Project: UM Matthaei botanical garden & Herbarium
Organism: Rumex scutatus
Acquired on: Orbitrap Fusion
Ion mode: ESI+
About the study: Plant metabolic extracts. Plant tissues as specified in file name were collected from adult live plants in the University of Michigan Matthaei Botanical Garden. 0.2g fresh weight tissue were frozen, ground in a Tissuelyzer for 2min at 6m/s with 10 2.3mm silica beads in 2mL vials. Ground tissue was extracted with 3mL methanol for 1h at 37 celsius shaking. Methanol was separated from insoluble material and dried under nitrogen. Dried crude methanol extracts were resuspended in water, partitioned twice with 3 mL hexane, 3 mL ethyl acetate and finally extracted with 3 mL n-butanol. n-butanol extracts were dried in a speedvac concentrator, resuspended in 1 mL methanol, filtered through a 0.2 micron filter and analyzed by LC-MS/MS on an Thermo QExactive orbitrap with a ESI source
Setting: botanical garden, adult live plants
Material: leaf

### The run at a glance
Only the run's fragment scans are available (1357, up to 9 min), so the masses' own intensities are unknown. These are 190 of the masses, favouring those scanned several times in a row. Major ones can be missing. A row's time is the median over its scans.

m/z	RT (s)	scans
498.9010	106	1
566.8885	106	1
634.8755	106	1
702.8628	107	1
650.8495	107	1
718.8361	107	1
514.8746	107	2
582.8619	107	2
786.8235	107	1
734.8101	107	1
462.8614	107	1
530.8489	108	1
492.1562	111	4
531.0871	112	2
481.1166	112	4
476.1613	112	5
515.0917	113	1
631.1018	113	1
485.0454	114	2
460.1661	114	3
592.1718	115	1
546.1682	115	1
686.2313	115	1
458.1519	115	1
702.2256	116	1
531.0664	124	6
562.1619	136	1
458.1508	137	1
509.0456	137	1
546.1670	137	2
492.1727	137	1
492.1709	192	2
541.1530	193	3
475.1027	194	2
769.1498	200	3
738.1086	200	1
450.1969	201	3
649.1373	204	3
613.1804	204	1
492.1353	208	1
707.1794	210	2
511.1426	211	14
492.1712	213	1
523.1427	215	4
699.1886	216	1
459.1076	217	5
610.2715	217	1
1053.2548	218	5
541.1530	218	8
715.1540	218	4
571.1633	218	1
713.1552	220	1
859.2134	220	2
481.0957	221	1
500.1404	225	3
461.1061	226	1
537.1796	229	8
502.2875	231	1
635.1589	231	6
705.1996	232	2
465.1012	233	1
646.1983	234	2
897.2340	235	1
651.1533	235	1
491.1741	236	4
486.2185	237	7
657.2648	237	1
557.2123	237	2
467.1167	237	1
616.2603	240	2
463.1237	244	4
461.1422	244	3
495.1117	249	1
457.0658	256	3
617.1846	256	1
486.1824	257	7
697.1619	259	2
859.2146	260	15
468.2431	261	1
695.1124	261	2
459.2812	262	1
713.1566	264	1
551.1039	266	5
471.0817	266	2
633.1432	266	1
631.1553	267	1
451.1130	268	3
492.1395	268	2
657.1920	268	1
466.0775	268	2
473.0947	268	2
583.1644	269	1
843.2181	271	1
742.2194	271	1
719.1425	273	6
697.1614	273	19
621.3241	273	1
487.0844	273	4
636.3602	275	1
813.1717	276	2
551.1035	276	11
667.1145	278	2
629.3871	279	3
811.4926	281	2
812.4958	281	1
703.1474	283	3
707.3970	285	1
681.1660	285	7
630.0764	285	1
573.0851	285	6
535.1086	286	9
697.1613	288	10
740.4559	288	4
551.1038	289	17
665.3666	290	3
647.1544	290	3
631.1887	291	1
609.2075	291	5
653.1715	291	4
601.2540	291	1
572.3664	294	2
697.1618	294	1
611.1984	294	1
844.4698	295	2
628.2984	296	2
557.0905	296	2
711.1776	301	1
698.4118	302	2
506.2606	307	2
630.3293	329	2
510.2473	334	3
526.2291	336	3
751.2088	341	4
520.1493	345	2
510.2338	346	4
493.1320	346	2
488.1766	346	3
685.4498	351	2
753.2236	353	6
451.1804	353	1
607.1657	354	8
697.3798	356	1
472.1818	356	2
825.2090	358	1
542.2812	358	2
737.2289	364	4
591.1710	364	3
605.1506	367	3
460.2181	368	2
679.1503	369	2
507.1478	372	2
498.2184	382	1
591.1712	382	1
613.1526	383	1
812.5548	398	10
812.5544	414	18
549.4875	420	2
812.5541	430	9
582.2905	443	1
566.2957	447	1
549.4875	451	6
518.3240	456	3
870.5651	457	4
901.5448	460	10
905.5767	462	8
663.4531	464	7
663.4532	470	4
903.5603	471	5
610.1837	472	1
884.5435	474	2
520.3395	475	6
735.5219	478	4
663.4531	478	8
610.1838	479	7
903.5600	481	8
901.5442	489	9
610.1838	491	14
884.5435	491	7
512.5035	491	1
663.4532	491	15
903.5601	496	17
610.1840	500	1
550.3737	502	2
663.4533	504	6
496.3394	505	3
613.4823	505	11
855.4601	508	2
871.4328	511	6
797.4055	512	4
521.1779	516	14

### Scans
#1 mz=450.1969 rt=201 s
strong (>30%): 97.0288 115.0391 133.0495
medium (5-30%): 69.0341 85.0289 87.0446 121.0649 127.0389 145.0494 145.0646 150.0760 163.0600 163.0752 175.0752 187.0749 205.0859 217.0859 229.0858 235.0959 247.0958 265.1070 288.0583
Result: osmanthuside H, OCC1(O)COC(OCC2OC(OCCc3ccc(O)cc3)C(O)C(O)C2O)C1O or a close isomer (C19H28O11, [M+NH4]+). Class: Phenols.

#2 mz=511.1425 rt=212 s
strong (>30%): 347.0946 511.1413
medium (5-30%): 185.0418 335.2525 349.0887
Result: Likely formula C21H28O13 ([M+Na]+, ion C21H28NaO13+).

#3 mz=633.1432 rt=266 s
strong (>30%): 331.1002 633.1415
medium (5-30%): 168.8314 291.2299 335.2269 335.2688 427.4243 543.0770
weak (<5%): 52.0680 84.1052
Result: Tentatively RUTIN, CC1OC(OCC2OC(Oc3c(-c4ccc(O)c(O)c4)oc4cc(O)cc(O)c4c3=O)C(O)C(O)C2O)C(O)C(O)C1O or a related isomer (C27H30O16, [M+Na]+).

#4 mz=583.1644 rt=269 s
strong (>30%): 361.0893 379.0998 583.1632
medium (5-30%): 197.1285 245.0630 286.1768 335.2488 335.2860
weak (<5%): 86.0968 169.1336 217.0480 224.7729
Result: Tentatively COc1cc(C=CC(=O)OC2C(O)C(CO)OC2(CO)OC2OC(COC(C)=O)C(O)C(O)C2O)ccc1O or a related isomer (C24H32O15, [M+Na]+). Class: Cinnamic acids and derivatives.
Ranked candidates for C24H32O15 [M+Na]+: COc1cc(C=CC(=O)OC2C(O)C(CO)OC2(CO)OC2OC(COC(C)=O)C(O)C(O)C2O)ccc1O: 0.18 | COc1cc(C=CC(=O)OCC2OC(CO)(OC3OC(COC(C)=O)C(O)C(O)C3O)C(O)C2O)ccc1O: 0.09 | COc1cc(C=CC(=O)OC2C(O)C(CO)OC2(CO)OC2OC(CO)C(O)C(O)C2OC(C)=O)ccc1O (in silico): 0.06 | other: 0.67

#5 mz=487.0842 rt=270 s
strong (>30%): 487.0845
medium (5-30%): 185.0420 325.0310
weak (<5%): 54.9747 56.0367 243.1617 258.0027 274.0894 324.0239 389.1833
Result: Mass differences fit C6H10O5 to 325.0310. Tentatively Hyperoside, O=c1c(OC2OC(CO)C(O)C(O)C2O)c(-c2ccc(O)c(O)c2)oc2cc(O)cc(O)c12 or a related isomer (C21H20O12, [M+Na]+). Class: Flavonoids.

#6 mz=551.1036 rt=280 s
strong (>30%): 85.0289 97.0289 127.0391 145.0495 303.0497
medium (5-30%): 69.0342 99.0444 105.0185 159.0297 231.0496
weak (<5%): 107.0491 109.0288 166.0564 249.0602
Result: Putatively Quercetin 3-O-malonylglucoside (C24H22O15, [M+H]+): O=C(O)CC(=O)OCC1OC(Oc2c(-c3ccc(O)c(O)c3)oc3cc(O)cc(O)c3c2=O)C(O)C(O)C1O Isomers are not excluded. Class: Phenylpropanoids and polyketides > Flavonoids.

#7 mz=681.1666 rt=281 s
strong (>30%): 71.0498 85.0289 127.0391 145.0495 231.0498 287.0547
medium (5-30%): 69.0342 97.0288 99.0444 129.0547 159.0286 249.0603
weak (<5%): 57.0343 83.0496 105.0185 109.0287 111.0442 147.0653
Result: Tentatively Kaempferol 3-(6G-malonylneohesperidoside), CC1OC(OC2C(Oc3c(-c4ccc(O)cc4)oc4cc(O)cc(O)c4c3=O)OC(COC(=O)CC(=O)O)C(O)C2O)C(O)C(O)C1O or a related isomer (C30H32O18, [M+H]+).
Ranked candidates for C30H32O18 [M+H]+: Kaempferol 3-(6G-malonylneohesperidoside), CC1OC(OC2C(Oc3c(-c4ccc(O)cc4)oc4cc(O)cc(O)c4c3=O)OC(COC(=O)CC(=O)O)C(O)C2O)C(O)C(O)C1O: 0.18 | other: 0.82

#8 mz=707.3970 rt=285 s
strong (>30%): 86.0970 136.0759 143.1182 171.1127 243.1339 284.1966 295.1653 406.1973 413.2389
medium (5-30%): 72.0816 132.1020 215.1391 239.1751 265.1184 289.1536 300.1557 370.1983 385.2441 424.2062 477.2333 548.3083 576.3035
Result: Tentatively CC(C)CC(N)C(=O)NC(C(=O)NC(CCC(=O)O)C(=O)NC(C)C(=O)NC(CC(C)C)C(=O)NC(Cc1ccc(O)cc1)C(=O)O)C(C)C or a related isomer (C34H54N6O10, [M+H]+).

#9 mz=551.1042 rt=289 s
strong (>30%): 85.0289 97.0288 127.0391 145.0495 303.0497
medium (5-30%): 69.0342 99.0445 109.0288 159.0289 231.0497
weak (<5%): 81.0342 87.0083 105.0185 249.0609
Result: [M+H]+ of Quercetin 3-O-malonylglucoside (C24H22O15); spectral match. O=C(O)CC(=O)OCC1OC(Oc2c(-c3ccc(O)c(O)c3)oc3cc(O)cc(O)c3c2=O)C(O)C(O)C1O No standard was run, so an isomer is possible. Compound class: Flavonoids.

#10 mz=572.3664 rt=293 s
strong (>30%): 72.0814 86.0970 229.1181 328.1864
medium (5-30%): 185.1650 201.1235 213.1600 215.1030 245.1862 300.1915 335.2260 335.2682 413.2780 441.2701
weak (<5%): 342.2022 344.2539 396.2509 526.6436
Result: Tentatively CCC(C)C(N)C(=O)NC(C(=O)NC(CC(=O)O)C(=O)NC(C(=O)NC(C(=O)O)C(C)CC)C(C)CC)C(C)C or a related isomer (C27H49N5O8, [M+H]+). Class: Carboxylic acids and derivatives.

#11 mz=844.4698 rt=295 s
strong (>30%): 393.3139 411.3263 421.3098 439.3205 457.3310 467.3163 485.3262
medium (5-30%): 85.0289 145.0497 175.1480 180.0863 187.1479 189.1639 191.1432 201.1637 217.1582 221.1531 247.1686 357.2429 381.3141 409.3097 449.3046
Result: Likely 3-Glu-28-Glu Medicagenic acid (NMR), CC1(C)CCC2(C(=O)OC3OC(CO)C(O)C(O)C3O)CCC3(C)C(=CCC4C5(C)CC(O)C(OC6OC(CO)C(O)C(O)C6O)C(C)(C(=O)O)C5CCC43C)C2C1 or a close isomer (C42H66O16, [M+NH4]+).

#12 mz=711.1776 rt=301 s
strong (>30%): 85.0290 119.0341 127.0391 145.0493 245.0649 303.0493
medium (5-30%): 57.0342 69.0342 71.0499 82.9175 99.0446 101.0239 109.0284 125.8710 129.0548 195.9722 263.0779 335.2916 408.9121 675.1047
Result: Tentatively CC1OC(OCC2OC(Oc3c(-c4ccc(O)c(O)c4)oc4cc(O)cc(O)c4c3=O)C(O)C(O)C2O)C(O)C(O)C1OC(=O)CCC(=O)O or a related isomer (C31H34O19, [M+H]+). Class: Flavonoids.
Ranked candidates for C31H34O19 [M+H]+: CC1OC(OCC2OC(Oc3c(-c4ccc(O)c(O)c4)oc4cc(O)cc(O)c4c3=O)C(O)C(O)C2O)C(O)C(O)C1OC(=O)CCC(=O)O: 0.08 | CC(=O)OCC1OC(OCC2OC(Oc3c(-c4ccc(O)c(O)c4)oc4cc(O)cc(O)c4c3=O)C(O)C(O)C2O)C(OC(C)=O)C(O)C1O: 0.05 | COC(=O)CC(=O)OCC1OC(Oc2c(-c3ccc(O)c(O)c3)oc3cc(O)cc(O)c3c2=O)C(OC2OC(C)C(O)C(O)C2O)C(O)C1O (in silico): 0.03 | other: 0.84

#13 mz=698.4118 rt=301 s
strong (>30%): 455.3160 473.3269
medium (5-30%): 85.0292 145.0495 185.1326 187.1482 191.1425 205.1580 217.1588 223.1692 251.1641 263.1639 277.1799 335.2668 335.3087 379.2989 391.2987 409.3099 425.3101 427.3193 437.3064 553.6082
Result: Tentatively CC1(C)CCC2(C(=O)OC3OC(CO)C(O)C(O)C3O)CCC3(C)C(=CCC4C5(C)CC(O)C(O)C(C)(OC=O)C5CCC43C)C2C1O or a related isomer (C36H56O12, [M+NH4]+). Class: Prenol lipids.

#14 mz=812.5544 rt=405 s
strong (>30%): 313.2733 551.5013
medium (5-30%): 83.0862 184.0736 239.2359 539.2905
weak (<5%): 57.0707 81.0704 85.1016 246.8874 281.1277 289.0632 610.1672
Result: Lipid: SQDG 16:0_16:0 (C41H78O12S, [M+NH4]+). The spectrum gives chain length, not branching or attachment site.

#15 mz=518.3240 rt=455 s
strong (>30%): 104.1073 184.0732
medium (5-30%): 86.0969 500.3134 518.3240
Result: Level 3: LPC 18:3 | C26H48NO7P | [M+H]+.

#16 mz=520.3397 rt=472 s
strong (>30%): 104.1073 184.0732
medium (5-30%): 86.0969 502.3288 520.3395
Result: Lipid: LPC 18:2 (C26H50NO7P, [M+H]+). Double-bond position and branching are not determined.

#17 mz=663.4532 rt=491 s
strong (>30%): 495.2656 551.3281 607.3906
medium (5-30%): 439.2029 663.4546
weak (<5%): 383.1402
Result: Putatively Tris(2,4-di-tert-butylphenyl)phosphate (C42H63O4P, [M+H]+): CC(C)(C)c1ccc(OP(=O)(Oc2ccc(C(C)(C)C)cc2C(C)(C)C)Oc2ccc(C(C)(C)C)cc2C(C)(C)C)c(C(C)(C)C)c1. Compound class: Organic acids and derivatives / Organic phosphoric acids and derivatives.

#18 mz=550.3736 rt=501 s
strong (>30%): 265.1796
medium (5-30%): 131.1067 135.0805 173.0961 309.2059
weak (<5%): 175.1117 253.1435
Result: Tentatively CCCCOCCOCC(O)COc1ccc(C(C)(C)c2ccc(OCC(O)COCCCC)cc2)cc1 (C31H48O7, [M+NH4]+). Class: Benzene and substituted derivatives.
Ranked candidates for C31H48O7 [M+NH4]+: CCCCOCCOCC(O)COc1ccc(C(C)(C)c2ccc(OCC(O)COCCCC)cc2)cc1: 0.65 | CC(C)COCCOCC(O)COc1ccc(C(C)(C)c2ccc(OCC(O)COCC(C)C)cc2)cc1 (in silico): 0.03 | other: 0.32

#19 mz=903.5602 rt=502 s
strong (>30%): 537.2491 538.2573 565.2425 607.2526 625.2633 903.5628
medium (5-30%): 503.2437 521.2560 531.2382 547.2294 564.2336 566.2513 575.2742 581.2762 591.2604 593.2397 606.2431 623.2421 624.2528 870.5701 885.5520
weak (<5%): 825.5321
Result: Mass differences fit H2O to 885.5520. Tentatively C=Cc1c(C)c2cc3nc(c4c5nc(cc6[nH]c(cc1[nH]2)c(C)c6CC)C(C)=C5C(=O)OC4(O)C(=O)OC)C(CCC(=O)OCC=C(C)CCCC(C)CCCC(C)CCCC(C)C)C3C or a related isomer (C55H74N4O7, [M+H]+). Class: Tetrapyrroles and derivatives.

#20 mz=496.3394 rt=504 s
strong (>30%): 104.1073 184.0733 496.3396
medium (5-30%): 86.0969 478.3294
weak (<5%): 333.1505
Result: Fragments are those of a lysophosphatidylcholine. Mass fits LPC 16:0, C24H50NO7P, as [M+H]+.

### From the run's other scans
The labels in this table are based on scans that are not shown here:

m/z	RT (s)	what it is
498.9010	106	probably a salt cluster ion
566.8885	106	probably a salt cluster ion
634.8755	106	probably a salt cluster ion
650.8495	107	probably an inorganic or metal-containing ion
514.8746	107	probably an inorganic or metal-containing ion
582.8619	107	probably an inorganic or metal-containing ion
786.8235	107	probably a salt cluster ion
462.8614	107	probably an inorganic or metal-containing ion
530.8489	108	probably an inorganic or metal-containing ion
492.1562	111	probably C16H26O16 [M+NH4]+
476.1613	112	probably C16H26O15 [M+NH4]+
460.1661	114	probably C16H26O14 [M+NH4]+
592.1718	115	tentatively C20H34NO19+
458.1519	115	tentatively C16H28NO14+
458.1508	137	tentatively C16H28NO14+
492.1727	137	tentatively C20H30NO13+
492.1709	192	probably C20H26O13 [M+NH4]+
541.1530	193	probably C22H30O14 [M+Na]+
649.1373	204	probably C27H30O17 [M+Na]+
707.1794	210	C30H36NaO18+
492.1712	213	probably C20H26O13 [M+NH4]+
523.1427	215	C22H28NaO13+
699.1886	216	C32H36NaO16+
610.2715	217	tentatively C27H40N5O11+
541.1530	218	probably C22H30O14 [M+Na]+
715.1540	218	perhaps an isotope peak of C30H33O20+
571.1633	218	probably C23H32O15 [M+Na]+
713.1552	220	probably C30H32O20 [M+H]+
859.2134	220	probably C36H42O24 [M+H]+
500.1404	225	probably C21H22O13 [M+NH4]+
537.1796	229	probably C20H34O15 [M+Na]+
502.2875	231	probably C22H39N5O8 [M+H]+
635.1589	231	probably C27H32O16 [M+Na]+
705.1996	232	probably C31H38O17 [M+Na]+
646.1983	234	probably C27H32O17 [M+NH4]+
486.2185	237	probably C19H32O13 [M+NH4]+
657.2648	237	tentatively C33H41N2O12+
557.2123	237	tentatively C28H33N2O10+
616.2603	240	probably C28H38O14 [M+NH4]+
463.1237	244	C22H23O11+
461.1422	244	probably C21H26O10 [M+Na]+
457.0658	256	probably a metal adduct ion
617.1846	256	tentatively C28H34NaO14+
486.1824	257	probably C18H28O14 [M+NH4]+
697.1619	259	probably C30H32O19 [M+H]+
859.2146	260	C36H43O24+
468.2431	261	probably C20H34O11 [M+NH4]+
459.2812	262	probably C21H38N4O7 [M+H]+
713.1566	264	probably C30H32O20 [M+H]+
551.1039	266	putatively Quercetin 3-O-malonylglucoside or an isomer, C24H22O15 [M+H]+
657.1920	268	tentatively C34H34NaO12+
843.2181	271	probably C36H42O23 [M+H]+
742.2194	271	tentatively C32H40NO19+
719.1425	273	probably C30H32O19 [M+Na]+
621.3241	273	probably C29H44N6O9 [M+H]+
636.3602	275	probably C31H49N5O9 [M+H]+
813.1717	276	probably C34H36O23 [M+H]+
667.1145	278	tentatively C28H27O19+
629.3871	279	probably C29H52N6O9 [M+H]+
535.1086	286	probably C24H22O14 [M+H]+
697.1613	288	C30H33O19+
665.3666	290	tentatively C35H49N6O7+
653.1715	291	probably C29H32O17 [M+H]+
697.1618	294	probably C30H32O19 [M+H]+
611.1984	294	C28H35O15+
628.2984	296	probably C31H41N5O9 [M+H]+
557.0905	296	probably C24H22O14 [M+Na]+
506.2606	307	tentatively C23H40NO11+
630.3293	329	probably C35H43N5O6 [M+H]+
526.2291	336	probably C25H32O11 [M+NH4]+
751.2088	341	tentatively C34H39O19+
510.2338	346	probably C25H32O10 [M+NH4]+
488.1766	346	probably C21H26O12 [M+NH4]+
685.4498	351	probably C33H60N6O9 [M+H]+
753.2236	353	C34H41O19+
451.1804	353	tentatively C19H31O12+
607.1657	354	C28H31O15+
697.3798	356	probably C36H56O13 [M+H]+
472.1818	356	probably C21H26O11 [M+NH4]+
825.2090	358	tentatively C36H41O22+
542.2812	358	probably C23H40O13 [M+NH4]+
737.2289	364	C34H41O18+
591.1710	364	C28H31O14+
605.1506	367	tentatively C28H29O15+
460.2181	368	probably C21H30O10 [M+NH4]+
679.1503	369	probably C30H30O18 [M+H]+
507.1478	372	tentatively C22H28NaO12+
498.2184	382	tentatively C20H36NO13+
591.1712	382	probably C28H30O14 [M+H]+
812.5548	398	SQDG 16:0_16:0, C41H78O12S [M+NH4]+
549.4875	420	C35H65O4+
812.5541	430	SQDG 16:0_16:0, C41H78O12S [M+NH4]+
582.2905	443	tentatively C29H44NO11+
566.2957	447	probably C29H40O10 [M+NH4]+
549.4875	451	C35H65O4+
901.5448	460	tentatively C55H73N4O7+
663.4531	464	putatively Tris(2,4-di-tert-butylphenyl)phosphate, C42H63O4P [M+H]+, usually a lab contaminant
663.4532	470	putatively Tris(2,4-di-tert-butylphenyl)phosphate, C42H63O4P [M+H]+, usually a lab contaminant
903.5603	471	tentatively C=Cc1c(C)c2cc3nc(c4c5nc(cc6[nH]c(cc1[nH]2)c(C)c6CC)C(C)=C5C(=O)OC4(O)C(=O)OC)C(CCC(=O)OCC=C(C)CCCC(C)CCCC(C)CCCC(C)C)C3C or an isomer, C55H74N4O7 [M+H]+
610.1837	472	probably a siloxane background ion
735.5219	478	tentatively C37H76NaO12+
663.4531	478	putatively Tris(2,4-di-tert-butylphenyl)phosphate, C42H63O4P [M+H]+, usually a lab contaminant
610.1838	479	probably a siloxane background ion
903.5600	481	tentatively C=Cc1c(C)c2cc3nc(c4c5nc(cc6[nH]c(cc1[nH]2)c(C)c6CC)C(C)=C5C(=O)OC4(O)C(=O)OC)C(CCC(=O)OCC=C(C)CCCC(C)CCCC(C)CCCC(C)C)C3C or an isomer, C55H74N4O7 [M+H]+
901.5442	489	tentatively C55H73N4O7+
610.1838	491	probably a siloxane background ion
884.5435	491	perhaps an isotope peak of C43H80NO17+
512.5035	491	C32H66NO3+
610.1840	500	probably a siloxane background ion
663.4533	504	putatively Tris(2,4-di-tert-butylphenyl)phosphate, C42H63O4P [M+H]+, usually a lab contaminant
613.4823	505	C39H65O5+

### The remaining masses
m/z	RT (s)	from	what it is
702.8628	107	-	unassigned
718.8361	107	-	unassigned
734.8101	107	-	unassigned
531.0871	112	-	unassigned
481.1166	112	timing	probably [M+Na]+ of the molecule that gives 476.1613 (C16H26O15)
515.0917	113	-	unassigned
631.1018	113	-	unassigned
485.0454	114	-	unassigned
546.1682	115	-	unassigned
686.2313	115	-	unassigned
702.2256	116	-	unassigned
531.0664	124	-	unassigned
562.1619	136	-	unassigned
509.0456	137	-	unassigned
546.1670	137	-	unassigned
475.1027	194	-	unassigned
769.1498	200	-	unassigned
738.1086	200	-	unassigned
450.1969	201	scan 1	osmanthuside H or an isomer, C19H28O11 [M+NH4]+
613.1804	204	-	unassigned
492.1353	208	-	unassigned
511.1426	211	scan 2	probably C21H28O13 [M+Na]+
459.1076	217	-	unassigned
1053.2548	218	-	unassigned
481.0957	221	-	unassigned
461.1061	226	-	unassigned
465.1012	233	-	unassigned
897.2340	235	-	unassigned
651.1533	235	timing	probably [M+Na]+ of the molecule that gives 646.1983 (C27H32O17)
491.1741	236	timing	probably [M+Na]+ of the molecule that gives 486.2185 (C19H32O13)
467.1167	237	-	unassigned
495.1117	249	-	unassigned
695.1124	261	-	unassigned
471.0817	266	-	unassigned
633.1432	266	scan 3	tentatively RUTIN or an isomer, C27H30O16 [M+Na]+
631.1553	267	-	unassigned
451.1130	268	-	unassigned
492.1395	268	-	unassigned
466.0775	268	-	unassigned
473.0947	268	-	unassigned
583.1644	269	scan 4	tentatively COc1cc(C=CC(=O)OC2C(O)C(CO)OC2(CO)OC2OC(COC(C)=O)C(O)C(O)C2O)ccc1O or an isomer, C24H32O15 [M+Na]+
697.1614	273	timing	probably [M+H]+ of the molecule that gives 719.1425 (C30H32O19)
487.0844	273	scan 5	tentatively Hyperoside or an isomer, C21H20O12 [M+Na]+
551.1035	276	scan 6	putatively Quercetin 3-O-malonylglucoside or an isomer, C24H22O15 [M+H]+
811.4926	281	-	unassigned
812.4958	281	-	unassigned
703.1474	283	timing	probably [M+Na]+ of the molecule that gives 681.1660 (tentatively Kaempferol 3-(6G-malonylneohesperidoside) or an isomer)
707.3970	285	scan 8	tentatively CC(C)CC(N)C(=O)NC(C(=O)NC(CCC(=O)O)C(=O)NC(C)C(=O)NC(CC(C)C)C(=O)NC(Cc1ccc(O)cc1)C(=O)O)C(C)C or an isomer, C34H54N6O10 [M+H]+
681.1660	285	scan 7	tentatively Kaempferol 3-(6G-malonylneohesperidoside) or an isomer, C30H32O18 [M+H]+
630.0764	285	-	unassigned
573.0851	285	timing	probably [M+Na]+ of the molecule that gives 551.1038 (putatively Quercetin 3-O-malonylglucoside or an isomer)
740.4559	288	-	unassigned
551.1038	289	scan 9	putatively Quercetin 3-O-malonylglucoside or an isomer, C24H22O15 [M+H]+
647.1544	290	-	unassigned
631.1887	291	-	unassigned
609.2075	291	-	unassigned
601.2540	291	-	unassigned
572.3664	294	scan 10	tentatively CCC(C)C(N)C(=O)NC(C(=O)NC(CC(=O)O)C(=O)NC(C(=O)NC(C(=O)O)C(C)CC)C(C)CC)C(C)C or an isomer, C27H49N5O8 [M+H]+
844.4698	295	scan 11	likely 3-Glu-28-Glu Medicagenic acid (NMR) or an isomer, C42H66O16 [M+NH4]+
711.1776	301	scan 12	tentatively CC1OC(OCC2OC(Oc3c(-c4ccc(O)c(O)c4)oc4cc(O)cc(O)c4c3=O)C(O)C(O)C2O)C(O)C(O)C1OC(=O)CCC(=O)O or an isomer, C31H34O19 [M+H]+
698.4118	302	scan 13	tentatively CC1(C)CCC2(C(=O)OC3OC(CO)C(O)C(O)C3O)CCC3(C)C(=CCC4C5(C)CC(O)C(O)C(C)(OC=O)C5CCC43C)C2C1O or an isomer, C36H56O12 [M+NH4]+
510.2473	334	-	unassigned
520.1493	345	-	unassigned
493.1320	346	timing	probably [M+Na]+ of the molecule that gives 488.1766 (C21H26O12)
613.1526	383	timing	probably [M+Na]+ of the molecule that gives 591.1712 (C28H30O14)
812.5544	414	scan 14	SQDG 16:0_16:0, C41H78O12S [M+NH4]+
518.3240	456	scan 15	LPC 18:3, C26H48NO7P [M+H]+
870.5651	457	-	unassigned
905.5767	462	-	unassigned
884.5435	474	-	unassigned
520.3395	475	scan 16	LPC 18:2, C26H50NO7P [M+H]+
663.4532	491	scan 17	putatively Tris(2,4-di-tert-butylphenyl)phosphate, C42H63O4P [M+H]+, usually a lab contaminant
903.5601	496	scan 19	tentatively C=Cc1c(C)c2cc3nc(c4c5nc(cc6[nH]c(cc1[nH]2)c(C)c6CC)C(C)=C5C(=O)OC4(O)C(=O)OC)C(CCC(=O)OCC=C(C)CCCC(C)CCCC(C)CCCC(C)C)C3C or an isomer, C55H74N4O7 [M+H]+
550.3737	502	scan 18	tentatively CCCCOCCOCC(O)COc1ccc(C(C)(C)c2ccc(OCC(O)COCCCC)cc2)cc1, C31H48O7 [M+NH4]+, usually a lab contaminant
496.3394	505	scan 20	LPC 16:0, C24H50NO7P [M+H]+
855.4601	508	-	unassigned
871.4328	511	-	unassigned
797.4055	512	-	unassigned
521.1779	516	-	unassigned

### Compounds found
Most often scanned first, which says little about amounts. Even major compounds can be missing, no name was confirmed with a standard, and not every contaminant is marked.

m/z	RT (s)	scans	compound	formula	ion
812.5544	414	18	SQDG 16:0_16:0	C41H78O12S	[M+NH4]+
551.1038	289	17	putatively Quercetin 3-O-malonylglucoside or an isomer	C24H22O15	[M+H]+
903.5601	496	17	tentatively C=Cc1c(C)c2cc3nc(c4c5nc(cc6[nH]c(cc1[nH]2)c(C)c6CC)C(C)=C5C(=O)OC4(O)C(=O)OC)C(CCC(=O)OCC=C(C)CCCC(C)CCCC(C)CCCC(C)C)C3C or an isomer	C55H74N4O7	[M+H]+
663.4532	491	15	putatively Tris(2,4-di-tert-butylphenyl)phosphate, usually a lab contaminant	C42H63O4P	[M+H]+
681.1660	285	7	tentatively Kaempferol 3-(6G-malonylneohesperidoside) or an isomer	C30H32O18	[M+H]+
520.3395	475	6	LPC 18:2	C26H50NO7P	[M+H]+
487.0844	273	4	tentatively Hyperoside or an isomer	C21H20O12	[M+Na]+
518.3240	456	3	LPC 18:3	C26H48NO7P	[M+H]+
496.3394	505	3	LPC 16:0	C24H50NO7P	[M+H]+
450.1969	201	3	osmanthuside H or an isomer	C19H28O11	[M+NH4]+
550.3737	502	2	tentatively CCCCOCCOCC(O)COc1ccc(C(C)(C)c2ccc(OCC(O)COCCCC)cc2)cc1, usually a lab contaminant	C31H48O7	[M+NH4]+
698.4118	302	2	tentatively CC1(C)CCC2(C(=O)OC3OC(CO)C(O)C(O)C3O)CCC3(C)C(=CCC4C5(C)CC(O)C(O)C(C)(OC=O)C5CCC43C)C2C1O or an isomer	C36H56O12	[M+NH4]+
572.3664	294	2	tentatively CCC(C)C(N)C(=O)NC(C(=O)NC(CC(=O)O)C(=O)NC(C(=O)NC(C(=O)O)C(C)CC)C(C)CC)C(C)C or an isomer	C27H49N5O8	[M+H]+
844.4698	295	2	likely 3-Glu-28-Glu Medicagenic acid (NMR) or an isomer	C42H66O16	[M+NH4]+
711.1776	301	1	tentatively CC1OC(OCC2OC(Oc3c(-c4ccc(O)c(O)c4)oc4cc(O)cc(O)c4c3=O)C(O)C(O)C2O)C(O)C(O)C1OC(=O)CCC(=O)O or an isomer	C31H34O19	[M+H]+
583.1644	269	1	tentatively COc1cc(C=CC(=O)OC2C(O)C(CO)OC2(CO)OC2OC(COC(C)=O)C(O)C(O)C2O)ccc1O or an isomer	C24H32O15	[M+Na]+
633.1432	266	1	tentatively RUTIN or an isomer	C27H30O16	[M+Na]+
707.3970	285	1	tentatively CC(C)CC(N)C(=O)NC(C(=O)NC(CCC(=O)O)C(=O)NC(C)C(=O)NC(CC(C)C)C(=O)NC(Cc1ccc(O)cc1)C(=O)O)C(C)C or an isomer	C34H54N6O10	[M+H]+